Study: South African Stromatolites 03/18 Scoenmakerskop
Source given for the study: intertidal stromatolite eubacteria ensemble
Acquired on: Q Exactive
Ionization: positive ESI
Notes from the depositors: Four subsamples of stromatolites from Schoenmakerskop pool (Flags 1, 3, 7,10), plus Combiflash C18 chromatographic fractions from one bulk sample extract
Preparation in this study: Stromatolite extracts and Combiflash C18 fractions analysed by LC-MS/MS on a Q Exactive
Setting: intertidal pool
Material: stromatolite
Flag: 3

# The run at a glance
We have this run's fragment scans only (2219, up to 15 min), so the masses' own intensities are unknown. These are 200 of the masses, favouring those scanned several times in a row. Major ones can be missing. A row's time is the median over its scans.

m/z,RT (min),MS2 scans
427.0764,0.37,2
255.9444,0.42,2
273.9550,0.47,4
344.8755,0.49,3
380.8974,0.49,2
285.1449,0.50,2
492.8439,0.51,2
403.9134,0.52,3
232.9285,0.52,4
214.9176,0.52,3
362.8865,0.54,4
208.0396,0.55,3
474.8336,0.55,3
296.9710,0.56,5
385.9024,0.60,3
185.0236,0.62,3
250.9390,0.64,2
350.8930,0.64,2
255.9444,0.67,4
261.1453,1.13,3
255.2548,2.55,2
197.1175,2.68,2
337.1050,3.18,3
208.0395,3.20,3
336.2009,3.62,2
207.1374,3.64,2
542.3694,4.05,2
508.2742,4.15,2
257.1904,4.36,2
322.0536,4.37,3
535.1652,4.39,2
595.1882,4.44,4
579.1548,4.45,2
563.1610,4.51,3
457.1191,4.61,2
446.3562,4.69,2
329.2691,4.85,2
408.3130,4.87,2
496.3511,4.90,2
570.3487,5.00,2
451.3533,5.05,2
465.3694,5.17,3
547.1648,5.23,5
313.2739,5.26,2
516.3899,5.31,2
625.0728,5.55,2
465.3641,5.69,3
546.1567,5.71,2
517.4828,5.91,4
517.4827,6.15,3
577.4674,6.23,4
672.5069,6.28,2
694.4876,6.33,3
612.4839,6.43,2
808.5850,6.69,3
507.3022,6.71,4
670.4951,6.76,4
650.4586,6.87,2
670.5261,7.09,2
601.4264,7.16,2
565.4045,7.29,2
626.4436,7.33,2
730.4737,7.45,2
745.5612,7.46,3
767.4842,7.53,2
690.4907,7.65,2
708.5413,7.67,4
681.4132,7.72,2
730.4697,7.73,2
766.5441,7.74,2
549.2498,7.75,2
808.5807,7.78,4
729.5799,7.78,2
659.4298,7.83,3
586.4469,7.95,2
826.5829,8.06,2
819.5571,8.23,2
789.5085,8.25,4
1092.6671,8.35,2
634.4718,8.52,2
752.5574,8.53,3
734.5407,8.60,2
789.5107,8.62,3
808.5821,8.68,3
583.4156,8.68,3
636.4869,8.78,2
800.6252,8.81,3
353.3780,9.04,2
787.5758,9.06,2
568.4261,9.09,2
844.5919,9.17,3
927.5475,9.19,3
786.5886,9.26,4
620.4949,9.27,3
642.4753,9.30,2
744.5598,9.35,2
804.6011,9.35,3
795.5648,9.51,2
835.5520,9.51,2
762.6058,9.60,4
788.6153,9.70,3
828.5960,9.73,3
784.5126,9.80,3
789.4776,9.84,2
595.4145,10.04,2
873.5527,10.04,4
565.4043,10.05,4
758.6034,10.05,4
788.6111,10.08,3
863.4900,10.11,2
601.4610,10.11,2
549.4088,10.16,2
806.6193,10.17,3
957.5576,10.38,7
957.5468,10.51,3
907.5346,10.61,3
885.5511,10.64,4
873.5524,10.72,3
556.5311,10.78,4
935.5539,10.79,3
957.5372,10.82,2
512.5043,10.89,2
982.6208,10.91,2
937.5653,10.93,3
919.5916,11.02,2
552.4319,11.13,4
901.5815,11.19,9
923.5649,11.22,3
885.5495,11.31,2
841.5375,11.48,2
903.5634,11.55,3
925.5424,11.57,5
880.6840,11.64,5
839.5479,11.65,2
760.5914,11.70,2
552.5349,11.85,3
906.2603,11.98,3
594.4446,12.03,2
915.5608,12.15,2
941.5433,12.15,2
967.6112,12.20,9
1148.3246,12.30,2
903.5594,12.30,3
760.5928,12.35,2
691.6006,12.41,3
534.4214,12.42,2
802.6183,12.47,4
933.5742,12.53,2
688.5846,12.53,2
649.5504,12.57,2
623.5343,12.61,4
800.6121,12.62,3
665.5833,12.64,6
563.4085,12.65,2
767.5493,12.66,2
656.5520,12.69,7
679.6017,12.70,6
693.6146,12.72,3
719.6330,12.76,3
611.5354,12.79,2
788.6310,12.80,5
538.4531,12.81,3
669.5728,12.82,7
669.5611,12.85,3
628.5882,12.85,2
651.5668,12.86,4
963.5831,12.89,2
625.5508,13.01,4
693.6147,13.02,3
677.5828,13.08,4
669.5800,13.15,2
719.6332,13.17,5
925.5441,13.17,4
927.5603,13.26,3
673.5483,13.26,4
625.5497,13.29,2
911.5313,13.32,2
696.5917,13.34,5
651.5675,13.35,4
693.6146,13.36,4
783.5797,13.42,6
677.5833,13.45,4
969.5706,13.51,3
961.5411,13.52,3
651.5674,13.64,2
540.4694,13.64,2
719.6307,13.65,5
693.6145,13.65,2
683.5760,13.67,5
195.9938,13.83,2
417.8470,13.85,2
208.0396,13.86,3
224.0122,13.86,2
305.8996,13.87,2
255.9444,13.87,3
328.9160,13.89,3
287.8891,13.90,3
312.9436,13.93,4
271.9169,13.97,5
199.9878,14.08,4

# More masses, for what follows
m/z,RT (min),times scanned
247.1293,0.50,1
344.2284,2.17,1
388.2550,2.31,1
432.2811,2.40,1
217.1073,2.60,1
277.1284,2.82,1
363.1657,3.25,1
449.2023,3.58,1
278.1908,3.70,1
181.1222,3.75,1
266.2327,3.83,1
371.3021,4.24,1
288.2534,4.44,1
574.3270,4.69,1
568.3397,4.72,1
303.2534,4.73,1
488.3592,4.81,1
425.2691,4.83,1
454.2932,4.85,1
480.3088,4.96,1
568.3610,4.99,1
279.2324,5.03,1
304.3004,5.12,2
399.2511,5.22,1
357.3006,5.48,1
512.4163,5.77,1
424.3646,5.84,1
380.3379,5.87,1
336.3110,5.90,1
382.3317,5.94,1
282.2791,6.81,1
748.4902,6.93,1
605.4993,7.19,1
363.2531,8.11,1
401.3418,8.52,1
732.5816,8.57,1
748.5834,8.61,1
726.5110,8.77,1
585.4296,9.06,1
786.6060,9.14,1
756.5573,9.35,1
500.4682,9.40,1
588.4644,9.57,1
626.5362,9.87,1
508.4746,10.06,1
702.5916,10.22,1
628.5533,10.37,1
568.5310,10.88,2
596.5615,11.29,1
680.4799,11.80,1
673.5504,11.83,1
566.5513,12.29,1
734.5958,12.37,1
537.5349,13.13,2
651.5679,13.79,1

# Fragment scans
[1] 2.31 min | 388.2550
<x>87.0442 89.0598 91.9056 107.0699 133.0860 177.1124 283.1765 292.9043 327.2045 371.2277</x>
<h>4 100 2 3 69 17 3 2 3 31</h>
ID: Likely Octaethylene glycol, OCCOCCOCCOCCOCCOCCOCCOCCO (C16H34O9, [M+NH4]+). Confidence 0.77. Likely class: Organooxygen compounds.
Candidates for C16H34O9 [M+NH4]+, with the chance of each: Octaethylene glycol, OCCOCCOCCOCCOCCOCCOCCOCCO, p=0.77 | something else, p=0.23
Assigned peaks: 87.0442 C4H7O2+ | 89.0598 C4H9O2+ | 133.0860 C6H13O3+ | 177.1124 C8H17O4+ | 371.2277 C16H35O9+ (loss of NH3)

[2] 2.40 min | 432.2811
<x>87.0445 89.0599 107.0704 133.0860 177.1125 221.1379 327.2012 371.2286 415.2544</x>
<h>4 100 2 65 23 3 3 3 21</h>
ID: Likely Nonaethylene glycol, OCCOCCOCCOCCOCCOCCOCCOCCOCCO (C18H38O10, [M+NH4]+). Confidence 0.75. Likely class: Organooxygen compounds.
Candidates for C18H38O10 [M+NH4]+, with the chance of each: Nonaethylene glycol, OCCOCCOCCOCCOCCOCCOCCOCCOCCO, p=0.75 | something else, p=0.25
Assigned peaks: 89.0599 C4H9O2+ | 133.0860 C6H13O3+ | 177.1125 C8H17O4+ | 415.2544 C18H39O10+ (loss of NH3)

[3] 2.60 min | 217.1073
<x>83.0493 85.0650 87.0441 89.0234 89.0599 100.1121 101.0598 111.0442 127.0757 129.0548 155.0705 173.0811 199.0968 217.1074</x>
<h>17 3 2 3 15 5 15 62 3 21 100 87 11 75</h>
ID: [M+H]+ of C10H16O5; best candidate, uncertain: Lactone G (AA-DEG), O=C1CCCCC(=O)OCCOCCO1. Confidence 0.62.
Candidates for C10H16O5 [M+H]+, with the chance of each: Lactone G (AA-DEG), O=C1CCCCC(=O)OCCOCCO1, p=0.62 | something else, p=0.38
Assigned peaks: 83.0493 C5H7O+ (loss of C5H10O4) | 89.0599 C4H9O2+ (loss of C6H8O3) | 101.0598 C5H9O2+ (loss of C5H8O3) | 111.0442 C6H7O2+ (loss of C4H10O3) | 129.0548 C6H9O3+ (loss of C4H8O2) | 155.0705 C8H11O3+ (loss of C2H6O2) | 173.0811 C8H13O4+ (loss of C2H4O) | 199.0968 C10H15O4+ (loss of H2O) | 217.1074 precursor

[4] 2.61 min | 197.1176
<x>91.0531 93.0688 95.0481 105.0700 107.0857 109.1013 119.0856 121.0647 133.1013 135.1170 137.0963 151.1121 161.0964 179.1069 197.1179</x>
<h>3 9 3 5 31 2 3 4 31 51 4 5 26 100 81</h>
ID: [M+H]+ of Loliolide (C11H16O3); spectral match. CC1(C)CC(O)CC2(C)OC(=O)C=C12. Belongs to Benzofurans.
Assigned peaks: 105.0700 C8H9+ (loss of C3H8O3) | 107.0857 C8H11+ (loss of C3H6O3) | 109.1013 C8H13+ (loss of C3H4O3) | 119.0856 C9H11+ (loss of C2H6O3) | 121.0647 C8H9O+ (loss of C3H8O2) | 133.1013 C10H13+ (loss of CH2O2 + H2O) | 135.1170 C10H15+ (loss of CH2O3) | 137.0963 C9H13O+ (loss of C2H4O2) | 151.1121 C10H15O+ (loss of CH2O2) | 161.0964 C11H13O+ (loss of 2 H2O) | 179.1069 C11H15O2+ (loss of H2O) | 197.1179 precursor

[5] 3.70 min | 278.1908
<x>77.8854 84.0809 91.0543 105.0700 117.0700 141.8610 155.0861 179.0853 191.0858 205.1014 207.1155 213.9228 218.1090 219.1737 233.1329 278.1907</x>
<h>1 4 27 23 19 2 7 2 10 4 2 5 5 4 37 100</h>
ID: Putatively Amitriptyline (C20H23N, [M+H]+): CN(C)CCC=C1c2ccccc2CCc2ccccc21. Belongs to Dibenzocycloheptenes.
Assigned peaks: 84.0809 C5H10N+ (loss of C15H14) | 91.0543 C7H7+ benzyl/tropylium | 105.0700 C8H9+ (loss of C12H15N) | 117.0700 C9H9+ (loss of C11H15N) | 155.0861 C12H11+ (loss of C8H13N) | 179.0853 C14H11+ (loss of C6H13N) | 191.0858 C15H11+ (loss of C5H13N) | 205.1014 C16H13+ (loss of C4H11N) | 218.1090 C17H14+• | 233.1329 C18H17+ (loss of C2H7N) | 278.1907 precursor

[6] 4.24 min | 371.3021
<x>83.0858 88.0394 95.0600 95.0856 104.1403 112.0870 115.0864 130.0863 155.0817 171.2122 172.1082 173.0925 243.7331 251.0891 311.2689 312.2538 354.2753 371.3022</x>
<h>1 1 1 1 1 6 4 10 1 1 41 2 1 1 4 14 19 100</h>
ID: [M+H]+ of C19H38N4O3; a weak lead is CCCCCCCCCCCC(=O)NC(CCCN=C(N)N)C(=O)OC or something close to it. Confidence 0.53. Likely class: Carboxylic acids and derivatives.
Assigned peaks: 112.0870 C5H10N3+ | 115.0864 C5H11N2O+ | 130.0863 C6H12NO2+ | 172.1082 C7H14N3O2+ (loss of C12H25NO) | 173.0925 C7H13N2O3+ (loss of C12H26N2) | 311.2689 C18H35N2O2+ (loss of CH4N2O) | 312.2538 C18H34NO3+ (loss of CH5N3) | 354.2753 C19H36N3O3+ (loss of NH3) | 371.3022 precursor

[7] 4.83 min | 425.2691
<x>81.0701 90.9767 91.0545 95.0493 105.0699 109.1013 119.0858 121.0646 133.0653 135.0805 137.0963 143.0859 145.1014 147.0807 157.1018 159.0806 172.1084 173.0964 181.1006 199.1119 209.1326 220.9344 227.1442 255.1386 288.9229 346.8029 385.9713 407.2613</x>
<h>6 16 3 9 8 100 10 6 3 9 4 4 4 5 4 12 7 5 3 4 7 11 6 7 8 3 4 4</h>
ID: [M+H]+ of C27H36O4; a weak lead is Apo-10a(2)-fucoxanthinal, CC(C=CC=O)=CC=CC=C(C)C=CC=C(C)C(=O)CC12OC1(C)CC(O)CC2(C)C or something close to it. Confidence 0.50. Likely class: Prenol lipids.
Candidates for C27H36O4 [M+H]+, with the chance of each: Apo-10a(2)-fucoxanthinal, CC(C=CC=O)=CC=CC=C(C)C=CC=C(C)C(=O)CC12OC1(C)CC(O)CC2(C)C, p=0.40 | CC(C=CC=O)=CC=CC=C(C)C=CC=C(C)C(=O)CC(=O)C1(C)CC(O)CC1(C)C (in silico), p=0.05 | something else, p=0.55
Assigned peaks: 81.0701 C6H9+ | 95.0493 C6H7O+ | 105.0699 C8H9+ | 109.1013 C8H13+ | 119.0858 C9H11+ | 121.0646 C8H9O+ | 135.0805 C9H11O+ | 143.0859 C11H11+ | 147.0807 C10H11O+ | 159.0806 C11H11O+ | 173.0964 C12H13O+ | 199.1119 C14H15O+ | 209.1326 C16H17+ | 227.1442 C16H19O+ (loss of C11H18O3) | 255.1386 C17H19O2+ (loss of C10H18O2)

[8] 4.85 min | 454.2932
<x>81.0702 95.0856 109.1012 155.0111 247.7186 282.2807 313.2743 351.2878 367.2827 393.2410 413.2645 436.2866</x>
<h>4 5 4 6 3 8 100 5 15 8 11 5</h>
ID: [M+H]+ of LPE 16:0, C21H44NO7P (rule-based lipid annotation). Branching and the place of the chain on the backbone are not determined.
Assigned peaks: 95.0856 C7H11+ | 155.0111 C3H8O5P+ | 282.2807 C18H36NO+ (loss of C3H9O6P) | 313.2743 C19H37O3+ (loss of C2H8NO4P) | 393.2410 C19H38O6P+ (loss of C2H7NO)

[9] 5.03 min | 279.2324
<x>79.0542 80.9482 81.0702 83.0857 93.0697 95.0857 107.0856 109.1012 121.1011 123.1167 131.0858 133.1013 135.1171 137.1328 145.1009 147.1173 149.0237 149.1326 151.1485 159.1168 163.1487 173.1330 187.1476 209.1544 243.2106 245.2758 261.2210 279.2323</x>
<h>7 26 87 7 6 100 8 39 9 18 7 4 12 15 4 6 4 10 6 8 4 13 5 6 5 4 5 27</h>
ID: C18H30O2, [M+H]+: FA 18:3 or an isomer (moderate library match). The chain is known only by its carbons and double bonds. Class: fatty acid.
Assigned peaks: 79.0542 C6H7+ | 81.0702 C6H9+ (loss of C12H22O2) | 83.0857 C6H11+ (loss of C12H20O2) | 93.0697 C7H9+ (loss of C11H22O2) | 95.0857 C7H11+ (loss of C11H20O2) | 107.0856 C8H11+ (loss of C10H20O2) | 109.1012 C8H13+ (loss of C10H18O2) | 121.1011 C9H13+ (loss of C9H18O2) | 123.1167 C9H15+ (loss of C9H16O2) | 131.0858 C10H11+ | 133.1013 C10H13+ (loss of C8H18O2) | 135.1171 C10H15+ (loss of C8H16O2) | 137.1328 C10H17+ (loss of C8H14O2) | 145.1009 C11H13+ | 147.1173 C11H15+ (loss of C7H16O2) | 149.1326 C11H17+ (loss of C7H14O2) | 151.1485 C11H19+ (loss of C7H12O2) | 163.1487 C12H19+ (loss of C6H12O2) | 209.1544 C13H21O2+ (loss of C5H10) | 243.2106 C18H27+ (loss of 2 H2O) | 261.2210 C18H29O+ (loss of H2O) | 279.2323 precursor

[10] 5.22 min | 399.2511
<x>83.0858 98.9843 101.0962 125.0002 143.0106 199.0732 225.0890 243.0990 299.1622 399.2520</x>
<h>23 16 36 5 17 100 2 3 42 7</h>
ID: Neutral formula C18H39O7P ([M+H]+); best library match Tri(butoxyethyl)phosphate, SMILES CCCCOCCOP(=O)(OCCOCCCC)OCCOCCCC. Compound class: Organic acids and derivatives / Organic phosphoric acids and derivatives.
Assigned peaks: 83.0858 C6H11+ | 98.9843 H4O4P+ | 101.0962 C6H13O+ | 125.0002 C2H6O4P+ | 143.0106 C2H8O5P+ | 199.0732 C6H16O5P+ | 225.0890 C8H18O5P+ (loss of C10H22O2) | 243.0990 C8H20O6P+ (loss of C10H20O) | 299.1622 C12H28O6P+ (loss of C6H12O) | 399.2520 precursor

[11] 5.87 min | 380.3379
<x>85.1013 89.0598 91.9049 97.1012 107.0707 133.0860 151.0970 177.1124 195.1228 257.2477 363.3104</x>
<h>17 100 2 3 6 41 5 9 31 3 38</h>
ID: Likely 3,6,9,12-Tetraoxatetracosan-1-ol, CCCCCCCCCCCCOCCOCCOCCOCCO or a close isomer (C20H42O5, [M+NH4]+). Confidence 0.74. Likely class: Organooxygen compounds.
Assigned peaks: 85.1013 C6H13+ | 107.0707 C4H11O3+ | 151.0970 C6H15O4+ | 195.1228 C8H19O5+ (loss of C12H27N) | 363.3104 C20H43O5+ (loss of NH3)

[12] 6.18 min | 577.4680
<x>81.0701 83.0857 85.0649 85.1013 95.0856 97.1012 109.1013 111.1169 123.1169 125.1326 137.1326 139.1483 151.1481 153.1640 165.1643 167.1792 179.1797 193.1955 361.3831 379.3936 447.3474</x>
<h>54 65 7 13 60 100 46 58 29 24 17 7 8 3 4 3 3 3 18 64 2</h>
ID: Level 3: C32H64O8 | [M+H]+ | CC(O)CCCCCCCCCCCCCCCCCCCCCC(O)CCOC1OC(CO)C(O)C(O)C1O or isomer Chain isomers are possible. Compound class: Lipids and lipid-like molecules / Fatty Acyls.
Assigned peaks: 95.0856 C7H11+ | 97.1012 C7H13+ | 109.1013 C8H13+ | 111.1169 C8H15+ | 123.1169 C9H15+ | 125.1326 C9H17+ | 137.1326 C10H17+ | 139.1483 C10H19+ | 151.1481 C11H19+ | 153.1640 C11H21+ | 165.1643 C12H21+ | 167.1792 C12H23+ | 179.1797 C13H23+ | 193.1955 C14H25+ | 379.3936 C26H51O+ (loss of C6H14O7)

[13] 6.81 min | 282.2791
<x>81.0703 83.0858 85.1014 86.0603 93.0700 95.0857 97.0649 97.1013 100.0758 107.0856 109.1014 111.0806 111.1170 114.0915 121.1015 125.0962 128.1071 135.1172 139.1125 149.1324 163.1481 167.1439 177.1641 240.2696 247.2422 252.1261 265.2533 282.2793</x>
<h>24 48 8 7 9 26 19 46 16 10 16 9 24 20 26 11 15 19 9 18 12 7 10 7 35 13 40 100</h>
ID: Lipid FA 18:1 amide (C18H35NO, [M+H]+), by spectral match. Belongs to fatty acid amide.
Assigned peaks: 81.0703 C6H9+ | 83.0858 C6H11+ (loss of C12H25NO) | 85.1014 C6H13+ (loss of C12H23NO) | 86.0603 C4H8NO+ (loss of C14H28) | 93.0700 C7H9+ | 95.0857 C7H11+ (loss of C11H25NO) | 97.0649 C6H9O+ (loss of C12H27N) | 97.1013 C7H13+ (loss of C11H23NO) | 100.0758 C5H10NO+ (loss of C13H26) | 107.0856 C8H11+ | 109.1014 C8H13+ (loss of C10H23NO) | 111.0806 C7H11O+ (loss of C11H25N) | 111.1170 C8H15+ (loss of C10H21NO) | 114.0915 C6H12NO+ (loss of C12H24) | 121.1015 C9H13+ | 125.0962 C8H13O+ (loss of C10H23N) | 128.1071 C7H14NO+ (loss of C11H22) | 135.1172 C10H15+ | 139.1125 C9H15O+ (loss of C9H21N) | 149.1324 C11H17+ | 167.1439 C11H19O+ (loss of C7H17N) | 247.2422 C18H31+ (loss of H2O + NH3) | 265.2533 C18H33O+ (loss of NH3) | 282.2793 precursor

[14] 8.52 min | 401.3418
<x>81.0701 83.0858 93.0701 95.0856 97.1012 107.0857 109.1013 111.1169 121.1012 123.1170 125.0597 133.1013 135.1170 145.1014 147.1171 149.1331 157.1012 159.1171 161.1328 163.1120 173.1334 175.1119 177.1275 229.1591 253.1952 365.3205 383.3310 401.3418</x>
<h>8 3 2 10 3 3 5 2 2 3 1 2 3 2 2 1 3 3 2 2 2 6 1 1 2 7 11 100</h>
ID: Level 2: 7-Oxocholesterol | C27H44O2 | [M+H]+ | CC(C)CCCC(C)C1CCC2C3C(=O)C=C4CC(O)CCC4(C)C3CCC12C The spectrum does not separate it from Calcidiol (C=C1CCC(O)CC1=CC=C1CCCC2(C)C1CCC2C(C)CCCC(C)(C)O). (Lipids and lipid-like molecules > Steroids and steroid derivatives).
Assigned peaks: 81.0701 C6H9+ | 83.0858 C6H11+ | 93.0701 C7H9+ | 95.0856 C7H11+ | 107.0857 C8H11+ | 109.1013 C8H13+ | 121.1012 C9H13+ | 123.1170 C9H15+ | 133.1013 C10H13+ | 135.1170 C10H15+ | 145.1014 C11H13+ | 147.1171 C11H15+ | 149.1331 C11H17+ | 157.1012 C12H13+ | 159.1171 C12H15+ | 163.1120 C11H15O+ | 173.1334 C13H17+ | 175.1119 C12H15O+ | 177.1275 C12H17O+ | 229.1591 C16H21O+ (loss of C11H24O) | 365.3205 C27H41+ (loss of 2 H2O) | 383.3310 C27H43O+ (loss of H2O) | 401.3418 precursor

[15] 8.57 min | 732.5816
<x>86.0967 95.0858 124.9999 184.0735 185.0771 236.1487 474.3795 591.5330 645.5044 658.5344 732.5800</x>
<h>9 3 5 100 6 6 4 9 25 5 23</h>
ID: [M+H]+ of DGTS 34:4, C44H77NO7 (rule-based lipid annotation).
Assigned peaks: 236.1487 C10H22NO5+ | 474.3795 C26H52NO6+ | 591.5330 C38H71O4+ (loss of C6H7NO3) | 732.5800 precursor

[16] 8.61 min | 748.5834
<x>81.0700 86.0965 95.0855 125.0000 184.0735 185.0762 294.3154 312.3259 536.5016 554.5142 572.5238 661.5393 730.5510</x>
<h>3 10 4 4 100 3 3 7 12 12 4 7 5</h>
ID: Level 3: PC 33:0 | C41H82NO8P | [M+H]+. Only the total of carbons and double bonds is known.
Assigned peaks: 86.0965 C5H12N+ | 125.0000 C2H6O4P+ | 184.0735 C5H15NO4P+ | 312.3259 C20H42NO+ | 536.5016 C34H66NO3+ | 554.5142 C34H68NO4+ (loss of C7H15O4P)

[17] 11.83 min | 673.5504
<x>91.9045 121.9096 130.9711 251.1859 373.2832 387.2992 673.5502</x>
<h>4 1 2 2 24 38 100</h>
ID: [M+Na]+ of C39H74N2O5; a weak lead is CCCCCC=CCCCCCCCC(=O)OC(CCCCCCCCCC)CCCCCCCC(=O)NC(CCCN)C(=O)O or something close to it. Confidence 0.51. Likely class: Carboxylic acids and derivatives. This ion alone may not settle the call.
Assigned peaks: 373.2832 C21H38N2NaO2+ | 387.2992 C22H40N2NaO2+ | 673.5502 precursor

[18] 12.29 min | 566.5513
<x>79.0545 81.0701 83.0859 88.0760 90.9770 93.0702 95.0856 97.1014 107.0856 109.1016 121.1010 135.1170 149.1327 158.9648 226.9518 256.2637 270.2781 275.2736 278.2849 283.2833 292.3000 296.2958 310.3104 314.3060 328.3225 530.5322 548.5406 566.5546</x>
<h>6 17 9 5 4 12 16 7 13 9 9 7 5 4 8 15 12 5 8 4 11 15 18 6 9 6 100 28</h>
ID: Lipid Cer 36:1;O2 (C36H71NO3, [M+H]+); chains and positions are not fixed. Confidence 0.91.
Assigned peaks: 79.0545 C6H7+ | 81.0701 C6H9+ | 83.0859 C6H11+ | 88.0760 C4H10NO+ | 93.0702 C7H9+ | 95.0856 C7H11+ | 97.1014 C7H13+ | 107.0856 C8H11+ | 109.1016 C8H13+ | 121.1010 C9H13+ | 135.1170 C10H15+ | 149.1327 C11H17+ | 256.2637 C16H34NO+ | 270.2781 C17H36NO+ | 275.2736 C20H35+ | 278.2849 C19H36N+ | 292.3000 C20H38N+ | 296.2958 C19H38NO+ | 310.3104 C20H40NO+ | 314.3060 C19H40NO2+ | 328.3225 C20H42NO2+ | 530.5322 C36H68NO+ (loss of 2 H2O) | 548.5406 C36H70NO2+ (loss of H2O) | 566.5546 precursor

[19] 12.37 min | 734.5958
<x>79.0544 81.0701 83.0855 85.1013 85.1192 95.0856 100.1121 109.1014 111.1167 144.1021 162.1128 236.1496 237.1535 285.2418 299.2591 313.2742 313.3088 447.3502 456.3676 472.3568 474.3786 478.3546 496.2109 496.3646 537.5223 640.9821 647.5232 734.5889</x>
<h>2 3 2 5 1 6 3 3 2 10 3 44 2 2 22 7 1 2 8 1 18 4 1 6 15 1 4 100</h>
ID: Lipid: DGTS 34:3 (C44H79NO7, [M+H]+).
Assigned peaks: 81.0701 C6H9+ | 83.0855 C6H11+ | 85.1013 C6H13+ | 95.0856 C7H11+ | 100.1121 C6H14N+ | 109.1014 C8H13+ | 111.1167 C8H15+ | 144.1021 C7H14NO2+ | 162.1128 C7H16NO3+ | 236.1496 C10H22NO5+ | 285.2418 C17H33O3+ | 299.2591 C18H35O3+ | 313.2742 C19H37O3+ | 456.3676 C26H50NO5+ | 474.3786 C26H52NO6+ | 478.3546 C28H48NO5+ | 496.3646 C28H50NO6+ | 537.5223 C35H69O3+ (loss of C9H11NO4) | 647.5232 C40H71O6+ (loss of C4H9NO) | 734.5889 precursor

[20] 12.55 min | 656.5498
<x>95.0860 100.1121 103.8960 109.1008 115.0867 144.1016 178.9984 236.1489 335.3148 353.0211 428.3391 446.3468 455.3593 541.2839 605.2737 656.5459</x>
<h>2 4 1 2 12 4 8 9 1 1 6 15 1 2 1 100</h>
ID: DGTS or DGTA betaine lipid; DGTS 28:0; C38H73NO7; [M+H]+. Sum composition; the individual chains are not resolved.
Assigned peaks: 95.0860 C7H11+ | 100.1121 C6H14N+ | 109.1008 C8H13+ | 144.1016 C7H14NO2+ | 236.1489 C10H22NO5+ | 428.3391 C24H46NO5+ | 446.3468 C24H48NO6+ | 656.5459 precursor

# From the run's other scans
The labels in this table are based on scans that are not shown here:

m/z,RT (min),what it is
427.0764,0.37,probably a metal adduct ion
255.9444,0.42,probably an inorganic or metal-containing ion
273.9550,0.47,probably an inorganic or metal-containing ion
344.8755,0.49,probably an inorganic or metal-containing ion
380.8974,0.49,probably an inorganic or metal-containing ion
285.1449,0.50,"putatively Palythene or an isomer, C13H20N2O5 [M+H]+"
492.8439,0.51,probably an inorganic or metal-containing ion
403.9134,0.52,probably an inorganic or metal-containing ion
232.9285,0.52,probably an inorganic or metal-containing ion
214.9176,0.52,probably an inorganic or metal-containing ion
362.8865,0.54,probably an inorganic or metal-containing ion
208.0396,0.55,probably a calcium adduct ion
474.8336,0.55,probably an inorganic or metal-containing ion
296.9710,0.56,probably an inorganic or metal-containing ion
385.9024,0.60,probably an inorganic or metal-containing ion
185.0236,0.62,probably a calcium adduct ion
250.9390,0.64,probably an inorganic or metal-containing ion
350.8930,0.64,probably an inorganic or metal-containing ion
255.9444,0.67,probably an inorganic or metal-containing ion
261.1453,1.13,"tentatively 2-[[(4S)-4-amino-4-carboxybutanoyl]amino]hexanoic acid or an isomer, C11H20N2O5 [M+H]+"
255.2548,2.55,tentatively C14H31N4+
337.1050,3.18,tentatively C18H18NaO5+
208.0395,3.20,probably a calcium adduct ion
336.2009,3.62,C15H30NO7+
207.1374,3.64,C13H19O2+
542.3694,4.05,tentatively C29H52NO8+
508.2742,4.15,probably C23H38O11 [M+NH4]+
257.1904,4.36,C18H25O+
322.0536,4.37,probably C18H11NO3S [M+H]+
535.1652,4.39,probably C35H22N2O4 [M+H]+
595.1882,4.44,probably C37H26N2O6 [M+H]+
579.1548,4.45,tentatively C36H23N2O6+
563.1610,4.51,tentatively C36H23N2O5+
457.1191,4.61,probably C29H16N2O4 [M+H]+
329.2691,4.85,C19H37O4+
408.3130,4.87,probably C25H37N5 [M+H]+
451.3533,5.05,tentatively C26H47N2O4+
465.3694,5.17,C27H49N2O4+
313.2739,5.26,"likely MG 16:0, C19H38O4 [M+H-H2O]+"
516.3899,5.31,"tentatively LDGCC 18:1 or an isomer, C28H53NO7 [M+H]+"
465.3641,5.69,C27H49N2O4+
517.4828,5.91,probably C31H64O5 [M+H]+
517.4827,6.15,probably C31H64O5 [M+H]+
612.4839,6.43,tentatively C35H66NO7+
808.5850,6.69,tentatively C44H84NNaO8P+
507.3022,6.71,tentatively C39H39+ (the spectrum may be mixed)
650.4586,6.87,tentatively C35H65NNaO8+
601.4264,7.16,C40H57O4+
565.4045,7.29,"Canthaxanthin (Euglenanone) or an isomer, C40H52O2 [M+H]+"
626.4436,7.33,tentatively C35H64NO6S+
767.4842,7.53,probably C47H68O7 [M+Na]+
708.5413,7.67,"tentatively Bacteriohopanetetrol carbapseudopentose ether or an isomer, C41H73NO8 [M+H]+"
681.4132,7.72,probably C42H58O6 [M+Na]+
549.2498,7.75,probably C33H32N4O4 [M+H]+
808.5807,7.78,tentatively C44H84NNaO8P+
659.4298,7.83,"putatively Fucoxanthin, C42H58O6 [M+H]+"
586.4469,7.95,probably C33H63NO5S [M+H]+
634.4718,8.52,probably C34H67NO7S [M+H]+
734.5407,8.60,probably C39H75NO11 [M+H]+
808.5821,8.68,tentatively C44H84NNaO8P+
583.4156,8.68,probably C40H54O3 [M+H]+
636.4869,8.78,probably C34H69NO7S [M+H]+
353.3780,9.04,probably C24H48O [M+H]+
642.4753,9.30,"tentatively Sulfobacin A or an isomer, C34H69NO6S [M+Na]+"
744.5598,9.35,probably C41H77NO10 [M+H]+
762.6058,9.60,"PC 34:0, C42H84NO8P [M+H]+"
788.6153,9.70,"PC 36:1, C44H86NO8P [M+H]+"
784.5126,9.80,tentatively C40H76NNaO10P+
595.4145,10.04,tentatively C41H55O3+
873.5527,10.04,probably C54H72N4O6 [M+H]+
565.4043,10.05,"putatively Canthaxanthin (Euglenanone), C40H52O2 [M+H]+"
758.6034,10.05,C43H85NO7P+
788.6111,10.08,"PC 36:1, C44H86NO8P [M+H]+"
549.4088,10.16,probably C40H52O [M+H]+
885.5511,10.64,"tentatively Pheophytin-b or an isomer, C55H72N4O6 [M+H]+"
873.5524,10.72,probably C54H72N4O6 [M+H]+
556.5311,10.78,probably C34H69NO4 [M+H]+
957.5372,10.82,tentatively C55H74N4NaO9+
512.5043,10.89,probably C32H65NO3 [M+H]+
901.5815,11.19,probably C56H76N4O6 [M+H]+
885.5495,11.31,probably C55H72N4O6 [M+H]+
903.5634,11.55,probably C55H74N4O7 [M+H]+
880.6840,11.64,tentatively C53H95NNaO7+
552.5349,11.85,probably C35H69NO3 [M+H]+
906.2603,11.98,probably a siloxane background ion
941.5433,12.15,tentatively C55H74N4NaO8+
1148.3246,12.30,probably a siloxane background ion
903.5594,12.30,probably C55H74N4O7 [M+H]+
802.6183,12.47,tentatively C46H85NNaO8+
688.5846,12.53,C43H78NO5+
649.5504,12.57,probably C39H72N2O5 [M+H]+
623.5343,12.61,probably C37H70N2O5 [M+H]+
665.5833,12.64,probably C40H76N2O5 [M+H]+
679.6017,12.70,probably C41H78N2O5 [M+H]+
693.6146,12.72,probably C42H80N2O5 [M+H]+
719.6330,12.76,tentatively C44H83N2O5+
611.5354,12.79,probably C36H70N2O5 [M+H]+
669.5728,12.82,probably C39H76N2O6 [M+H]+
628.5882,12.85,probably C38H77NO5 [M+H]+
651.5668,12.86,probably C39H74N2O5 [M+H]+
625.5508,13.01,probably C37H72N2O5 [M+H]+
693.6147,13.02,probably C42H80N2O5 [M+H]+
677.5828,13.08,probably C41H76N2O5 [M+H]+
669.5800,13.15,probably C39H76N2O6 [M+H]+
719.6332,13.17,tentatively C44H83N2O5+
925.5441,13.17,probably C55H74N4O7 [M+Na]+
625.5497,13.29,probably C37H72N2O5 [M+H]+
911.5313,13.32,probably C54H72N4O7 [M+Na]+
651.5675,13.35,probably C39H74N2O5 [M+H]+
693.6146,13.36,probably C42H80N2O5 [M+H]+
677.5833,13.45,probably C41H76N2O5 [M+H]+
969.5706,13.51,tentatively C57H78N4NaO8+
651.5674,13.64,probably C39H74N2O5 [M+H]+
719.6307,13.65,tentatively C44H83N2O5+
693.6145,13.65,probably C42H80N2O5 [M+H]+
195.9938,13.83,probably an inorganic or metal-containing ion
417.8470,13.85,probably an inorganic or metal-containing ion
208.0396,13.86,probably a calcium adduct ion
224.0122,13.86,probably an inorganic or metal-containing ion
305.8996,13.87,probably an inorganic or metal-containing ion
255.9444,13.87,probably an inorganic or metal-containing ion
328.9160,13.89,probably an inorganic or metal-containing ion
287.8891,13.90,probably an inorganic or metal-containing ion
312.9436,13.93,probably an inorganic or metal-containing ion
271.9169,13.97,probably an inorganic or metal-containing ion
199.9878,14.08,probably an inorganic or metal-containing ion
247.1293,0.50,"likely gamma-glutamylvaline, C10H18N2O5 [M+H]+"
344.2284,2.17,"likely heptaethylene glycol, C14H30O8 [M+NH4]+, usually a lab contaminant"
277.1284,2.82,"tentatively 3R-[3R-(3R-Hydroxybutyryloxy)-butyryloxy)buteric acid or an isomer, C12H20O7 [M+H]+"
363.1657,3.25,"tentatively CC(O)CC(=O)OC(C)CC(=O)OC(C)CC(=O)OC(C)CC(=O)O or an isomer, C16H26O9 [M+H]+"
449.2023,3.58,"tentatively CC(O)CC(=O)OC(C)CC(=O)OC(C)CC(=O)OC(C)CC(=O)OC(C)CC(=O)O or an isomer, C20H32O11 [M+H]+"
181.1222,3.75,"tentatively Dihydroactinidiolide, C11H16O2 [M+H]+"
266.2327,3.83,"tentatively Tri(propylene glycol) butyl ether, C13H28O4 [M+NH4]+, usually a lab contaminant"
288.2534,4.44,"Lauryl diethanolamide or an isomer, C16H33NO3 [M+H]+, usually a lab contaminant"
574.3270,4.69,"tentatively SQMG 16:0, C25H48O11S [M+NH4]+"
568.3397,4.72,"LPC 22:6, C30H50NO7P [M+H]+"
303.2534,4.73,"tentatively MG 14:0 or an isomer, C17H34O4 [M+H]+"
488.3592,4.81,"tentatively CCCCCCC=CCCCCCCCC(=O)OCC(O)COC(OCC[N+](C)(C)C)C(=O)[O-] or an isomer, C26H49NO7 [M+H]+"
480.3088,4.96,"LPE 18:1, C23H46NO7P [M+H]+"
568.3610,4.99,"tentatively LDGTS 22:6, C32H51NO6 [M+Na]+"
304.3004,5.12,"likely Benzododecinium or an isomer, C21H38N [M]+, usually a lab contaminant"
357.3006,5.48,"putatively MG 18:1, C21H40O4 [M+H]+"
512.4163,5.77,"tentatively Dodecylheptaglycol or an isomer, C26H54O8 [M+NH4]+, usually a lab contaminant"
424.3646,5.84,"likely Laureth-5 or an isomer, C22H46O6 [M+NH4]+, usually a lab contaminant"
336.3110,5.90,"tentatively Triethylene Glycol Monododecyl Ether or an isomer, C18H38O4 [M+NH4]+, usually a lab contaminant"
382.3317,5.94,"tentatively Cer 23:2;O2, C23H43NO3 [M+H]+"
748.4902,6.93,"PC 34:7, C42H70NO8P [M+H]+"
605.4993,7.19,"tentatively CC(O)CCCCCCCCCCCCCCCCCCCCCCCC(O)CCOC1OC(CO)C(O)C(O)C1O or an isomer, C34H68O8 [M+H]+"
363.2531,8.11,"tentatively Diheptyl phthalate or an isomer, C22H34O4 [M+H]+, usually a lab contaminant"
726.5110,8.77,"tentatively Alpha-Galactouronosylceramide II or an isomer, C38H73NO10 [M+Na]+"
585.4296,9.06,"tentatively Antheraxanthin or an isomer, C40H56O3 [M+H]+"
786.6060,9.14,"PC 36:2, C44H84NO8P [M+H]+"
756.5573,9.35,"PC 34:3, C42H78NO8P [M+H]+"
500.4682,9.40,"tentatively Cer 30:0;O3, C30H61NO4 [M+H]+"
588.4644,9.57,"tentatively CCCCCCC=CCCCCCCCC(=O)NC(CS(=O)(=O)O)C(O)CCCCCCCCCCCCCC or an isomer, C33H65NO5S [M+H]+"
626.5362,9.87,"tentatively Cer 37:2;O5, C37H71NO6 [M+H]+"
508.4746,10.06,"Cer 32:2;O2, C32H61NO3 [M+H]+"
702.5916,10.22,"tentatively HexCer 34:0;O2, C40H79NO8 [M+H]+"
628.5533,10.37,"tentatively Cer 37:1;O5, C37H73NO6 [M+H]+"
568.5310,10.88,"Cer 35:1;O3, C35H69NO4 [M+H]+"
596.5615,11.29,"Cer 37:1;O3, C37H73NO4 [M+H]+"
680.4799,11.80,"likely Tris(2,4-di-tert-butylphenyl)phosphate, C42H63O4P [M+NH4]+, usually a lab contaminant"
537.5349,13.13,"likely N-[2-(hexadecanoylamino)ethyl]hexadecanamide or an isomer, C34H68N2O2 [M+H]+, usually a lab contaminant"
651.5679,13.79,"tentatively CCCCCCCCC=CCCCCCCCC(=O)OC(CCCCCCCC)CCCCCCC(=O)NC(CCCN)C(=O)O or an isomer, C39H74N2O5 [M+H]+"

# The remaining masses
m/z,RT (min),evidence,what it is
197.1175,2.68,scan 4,"putatively Loliolide, C11H16O3 [M+H]+"
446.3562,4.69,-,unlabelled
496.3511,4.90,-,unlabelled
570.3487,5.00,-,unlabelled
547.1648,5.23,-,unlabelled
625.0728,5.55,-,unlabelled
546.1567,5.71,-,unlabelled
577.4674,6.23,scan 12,"tentatively CC(O)CCCCCCCCCCCCCCCCCCCCCC(O)CCOC1OC(CO)C(O)C(O)C1O or an isomer, C32H64O8 [M+H]+"
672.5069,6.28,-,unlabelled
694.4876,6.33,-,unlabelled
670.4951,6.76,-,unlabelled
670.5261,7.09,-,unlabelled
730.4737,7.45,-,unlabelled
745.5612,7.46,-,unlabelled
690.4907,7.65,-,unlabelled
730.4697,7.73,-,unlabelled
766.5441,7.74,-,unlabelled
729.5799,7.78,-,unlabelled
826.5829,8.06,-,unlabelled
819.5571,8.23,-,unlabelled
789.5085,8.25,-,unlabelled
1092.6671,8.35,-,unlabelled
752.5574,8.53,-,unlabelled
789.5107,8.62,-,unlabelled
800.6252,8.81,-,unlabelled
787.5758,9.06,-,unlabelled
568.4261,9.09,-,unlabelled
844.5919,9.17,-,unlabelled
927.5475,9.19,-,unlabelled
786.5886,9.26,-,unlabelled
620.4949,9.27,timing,probably [M+H]+ of the molecule that gives 642.4753 (tentatively Sulfobacin A or an isomer)
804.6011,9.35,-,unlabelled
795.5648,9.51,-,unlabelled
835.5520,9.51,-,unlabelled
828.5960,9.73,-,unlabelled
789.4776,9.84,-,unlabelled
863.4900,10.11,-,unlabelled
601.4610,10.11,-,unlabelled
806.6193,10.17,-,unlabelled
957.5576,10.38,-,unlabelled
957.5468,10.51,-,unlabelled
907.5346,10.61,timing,probably [M+Na]+ of the molecule that gives 885.5511 (tentatively Pheophytin-b or an isomer)
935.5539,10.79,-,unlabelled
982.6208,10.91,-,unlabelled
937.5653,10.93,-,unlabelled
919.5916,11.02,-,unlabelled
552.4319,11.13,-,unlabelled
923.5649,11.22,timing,probably [M+Na]+ of the molecule that gives 901.5815 (C56H76N4O6)
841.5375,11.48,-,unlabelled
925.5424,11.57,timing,probably [M+Na]+ of the molecule that gives 903.5634 (C55H74N4O7)
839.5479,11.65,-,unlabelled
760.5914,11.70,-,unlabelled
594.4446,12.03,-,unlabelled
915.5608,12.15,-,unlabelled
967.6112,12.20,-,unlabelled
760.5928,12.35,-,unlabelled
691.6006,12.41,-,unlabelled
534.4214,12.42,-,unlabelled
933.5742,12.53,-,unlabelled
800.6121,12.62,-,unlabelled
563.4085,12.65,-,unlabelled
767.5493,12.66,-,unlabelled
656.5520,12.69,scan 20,"DGTS 28:0, C38H73NO7 [M+H]+"
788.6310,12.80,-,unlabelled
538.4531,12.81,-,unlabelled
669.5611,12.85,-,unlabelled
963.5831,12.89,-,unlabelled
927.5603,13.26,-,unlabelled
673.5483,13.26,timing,probably [M+Na]+ of the molecule that gives 651.5675 (C39H74N2O5)
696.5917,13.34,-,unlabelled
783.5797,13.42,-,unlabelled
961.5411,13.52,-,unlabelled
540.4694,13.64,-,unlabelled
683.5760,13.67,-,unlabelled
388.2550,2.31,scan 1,"likely Octaethylene glycol, C16H34O9 [M+NH4]+, usually a lab contaminant"
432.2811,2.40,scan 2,"likely Nonaethylene glycol, C18H38O10 [M+NH4]+, usually a lab contaminant"
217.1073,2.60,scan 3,"tentatively Lactone G (AA-DEG), C10H16O5 [M+H]+, usually a lab contaminant"
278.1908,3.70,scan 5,"putatively Amitriptyline, C20H23N [M+H]+"
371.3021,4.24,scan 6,"tentatively CCCCCCCCCCCC(=O)NC(CCCN=C(N)N)C(=O)OC or an isomer, C19H38N4O3 [M+H]+"
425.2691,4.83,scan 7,"tentatively Apo-10a(2)-fucoxanthinal or an isomer, C27H36O4 [M+H]+"
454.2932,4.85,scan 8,"LPE 16:0, C21H44NO7P [M+H]+"
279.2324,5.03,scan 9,"tentatively FA 18:3 or an isomer, C18H30O2 [M+H]+"
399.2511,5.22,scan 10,"putatively Tri(butoxyethyl)phosphate, C18H39O7P [M+H]+, usually a lab contaminant"
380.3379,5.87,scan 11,"likely 3,6,9,12-Tetraoxatetracosan-1-ol or an isomer, C20H42O5 [M+NH4]+, usually a lab contaminant"
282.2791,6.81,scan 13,"putatively FA 18:1 amide, C18H35NO [M+H]+, usually a lab contaminant"
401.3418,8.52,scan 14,"putatively 7-Oxocholesterol or an isomer, C27H44O2 [M+H]+"
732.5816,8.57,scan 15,"DGTS 34:4, C44H77NO7 [M+H]+"
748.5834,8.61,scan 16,"PC 33:0, C41H82NO8P [M+H]+"
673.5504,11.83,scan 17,"tentatively CCCCCC=CCCCCCCCC(=O)OC(CCCCCCCCCC)CCCCCCCC(=O)NC(CCCN)C(=O)O or an isomer, C39H74N2O5 [M+Na]+"
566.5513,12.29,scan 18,"Cer 36:1;O2, C36H71NO3 [M+H]+"
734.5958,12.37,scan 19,"DGTS 34:3, C44H79NO7 [M+H]+"

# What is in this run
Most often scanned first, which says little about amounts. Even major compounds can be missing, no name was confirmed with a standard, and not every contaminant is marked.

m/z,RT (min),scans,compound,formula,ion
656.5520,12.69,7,DGTS 28:0,C38H73NO7,[M+H]+
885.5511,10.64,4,tentatively Pheophytin-b or an isomer,C55H72N4O6,[M+H]+
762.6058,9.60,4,PC 34:0,C42H84NO8P,[M+H]+
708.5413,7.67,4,tentatively Bacteriohopanetetrol carbapseudopentose ether or an isomer,C41H73NO8,[M+H]+
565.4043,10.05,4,putatively Canthaxanthin (Euglenanone),C40H52O2,[M+H]+
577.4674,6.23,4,tentatively CC(O)CCCCCCCCCCCCCCCCCCCCCC(O)CCOC1OC(CO)C(O)C(O)C1O or an isomer,C32H64O8,[M+H]+
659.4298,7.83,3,putatively Fucoxanthin,C42H58O6,[M+H]+
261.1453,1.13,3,tentatively 2-[[(4S)-4-amino-4-carboxybutanoyl]amino]hexanoic acid or an isomer,C11H20N2O5,[M+H]+
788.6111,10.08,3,PC 36:1,C44H86NO8P,[M+H]+
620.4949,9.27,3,tentatively Sulfobacin A or an isomer,C34H69NO6S,probably [M+H]+
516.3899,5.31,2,tentatively LDGCC 18:1 or an isomer,C28H53NO7,[M+H]+
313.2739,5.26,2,likely MG 16:0,C19H38O4,[M+H-H2O]+
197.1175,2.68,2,putatively Loliolide,C11H16O3,[M+H]+
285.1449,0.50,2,putatively Palythene or an isomer,C13H20N2O5,[M+H]+
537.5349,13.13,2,"likely N-[2-(hexadecanoylamino)ethyl]hexadecanamide or an isomer, usually a lab contaminant",C34H68N2O2,[M+H]+
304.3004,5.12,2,"likely Benzododecinium or an isomer, usually a lab contaminant",C21H38N,[M]+
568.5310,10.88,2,Cer 35:1;O3,C35H69NO4,[M+H]+
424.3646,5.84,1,"likely Laureth-5 or an isomer, usually a lab contaminant",C22H46O6,[M+NH4]+
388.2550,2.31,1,"likely Octaethylene glycol, usually a lab contaminant",C16H34O9,[M+NH4]+
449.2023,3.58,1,tentatively CC(O)CC(=O)OC(C)CC(=O)OC(C)CC(=O)OC(C)CC(=O)OC(C)CC(=O)O or an isomer,C20H32O11,[M+H]+
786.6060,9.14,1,PC 36:2,C44H84NO8P,[M+H]+
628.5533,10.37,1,tentatively Cer 37:1;O5,C37H73NO6,[M+H]+
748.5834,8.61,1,PC 33:0,C41H82NO8P,[M+H]+
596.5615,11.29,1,Cer 37:1;O3,C37H73NO4,[M+H]+
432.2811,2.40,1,"likely Nonaethylene glycol, usually a lab contaminant",C18H38O10,[M+NH4]+
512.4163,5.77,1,"tentatively Dodecylheptaglycol or an isomer, usually a lab contaminant",C26H54O8,[M+NH4]+
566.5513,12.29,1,Cer 36:1;O2,C36H71NO3,[M+H]+
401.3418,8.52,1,putatively 7-Oxocholesterol or an isomer,C27H44O2,[M+H]+
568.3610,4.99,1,tentatively LDGTS 22:6,C32H51NO6,[M+Na]+
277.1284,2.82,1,tentatively 3R-[3R-(3R-Hydroxybutyryloxy)-butyryloxy)buteric acid or an isomer,C12H20O7,[M+H]+
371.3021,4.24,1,tentatively CCCCCCCCCCCC(=O)NC(CCCN=C(N)N)C(=O)OC or an isomer,C19H38N4O3,[M+H]+
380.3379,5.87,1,"likely 3,6,9,12-Tetraoxatetracosan-1-ol or an isomer, usually a lab contaminant",C20H42O5,[M+NH4]+
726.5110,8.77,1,tentatively Alpha-Galactouronosylceramide II or an isomer,C38H73NO10,[M+Na]+
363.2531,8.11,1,"tentatively Diheptyl phthalate or an isomer, usually a lab contaminant",C22H34O4,[M+H]+
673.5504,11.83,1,tentatively CCCCCC=CCCCCCCCC(=O)OC(CCCCCCCCCC)CCCCCCCC(=O)NC(CCCN)C(=O)O or an isomer,C39H74N2O5,[M+Na]+
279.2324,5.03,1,tentatively FA 18:3 or an isomer,C18H30O2,[M+H]+
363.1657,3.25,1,tentatively CC(O)CC(=O)OC(C)CC(=O)OC(C)CC(=O)OC(C)CC(=O)O or an isomer,C16H26O9,[M+H]+
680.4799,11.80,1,"likely Tris(2,4-di-tert-butylphenyl)phosphate, usually a lab contaminant",C42H63O4P,[M+NH4]+
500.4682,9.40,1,tentatively Cer 30:0;O3,C30H61NO4,[M+H]+
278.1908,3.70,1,putatively Amitriptyline,C20H23N,[M+H]+
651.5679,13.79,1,tentatively CCCCCCCCC=CCCCCCCCC(=O)OC(CCCCCCCC)CCCCCCC(=O)NC(CCCN)C(=O)O or an isomer,C39H74N2O5,[M+H]+
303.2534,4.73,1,tentatively MG 14:0 or an isomer,C17H34O4,[M+H]+
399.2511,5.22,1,"putatively Tri(butoxyethyl)phosphate, usually a lab contaminant",C18H39O7P,[M+H]+
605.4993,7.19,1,tentatively CC(O)CCCCCCCCCCCCCCCCCCCCCCCC(O)CCOC1OC(CO)C(O)C(O)C1O or an isomer,C34H68O8,[M+H]+
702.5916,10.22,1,tentatively HexCer 34:0;O2,C40H79NO8,[M+H]+
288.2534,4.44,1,"Lauryl diethanolamide or an isomer, usually a lab contaminant",C16H33NO3,[M+H]+
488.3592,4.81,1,tentatively CCCCCCC=CCCCCCCCC(=O)OCC(O)COC(OCC[N+](C)(C)C)C(=O)[O-] or an isomer,C26H49NO7,[M+H]+
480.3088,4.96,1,LPE 18:1,C23H46NO7P,[M+H]+
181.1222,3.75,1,tentatively Dihydroactinidiolide,C11H16O2,[M+H]+
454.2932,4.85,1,LPE 16:0,C21H44NO7P,[M+H]+
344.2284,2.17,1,"likely heptaethylene glycol, usually a lab contaminant",C14H30O8,[M+NH4]+
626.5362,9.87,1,tentatively Cer 37:2;O5,C37H71NO6,[M+H]+
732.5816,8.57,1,DGTS 34:4,C44H77NO7,[M+H]+
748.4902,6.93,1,PC 34:7,C42H70NO8P,[M+H]+
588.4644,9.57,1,tentatively CCCCCCC=CCCCCCCCC(=O)NC(CS(=O)(=O)O)C(O)CCCCCCCCCCCCCC or an isomer,C33H65NO5S,[M+H]+
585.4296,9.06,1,tentatively Antheraxanthin or an isomer,C40H56O3,[M+H]+
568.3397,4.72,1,LPC 22:6,C30H50NO7P,[M+H]+
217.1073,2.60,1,"tentatively Lactone G (AA-DEG), usually a lab contaminant",C10H16O5,[M+H]+
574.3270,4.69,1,tentatively SQMG 16:0,C25H48O11S,[M+NH4]+
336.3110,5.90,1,"tentatively Triethylene Glycol Monododecyl Ether or an isomer, usually a lab contaminant",C18H38O4,[M+NH4]+
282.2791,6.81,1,"putatively FA 18:1 amide, usually a lab contaminant",C18H35NO,[M+H]+
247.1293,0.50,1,likely gamma-glutamylvaline,C10H18N2O5,[M+H]+
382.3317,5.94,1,tentatively Cer 23:2;O2,C23H43NO3,[M+H]+
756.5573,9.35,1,PC 34:3,C42H78NO8P,[M+H]+
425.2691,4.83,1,tentatively Apo-10a(2)-fucoxanthinal or an isomer,C27H36O4,[M+H]+
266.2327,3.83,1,"tentatively Tri(propylene glycol) butyl ether, usually a lab contaminant",C13H28O4,[M+NH4]+
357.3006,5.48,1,putatively MG 18:1,C21H40O4,[M+H]+
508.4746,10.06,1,Cer 32:2;O2,C32H61NO3,[M+H]+
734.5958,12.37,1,DGTS 34:3,C44H79NO7,[M+H]+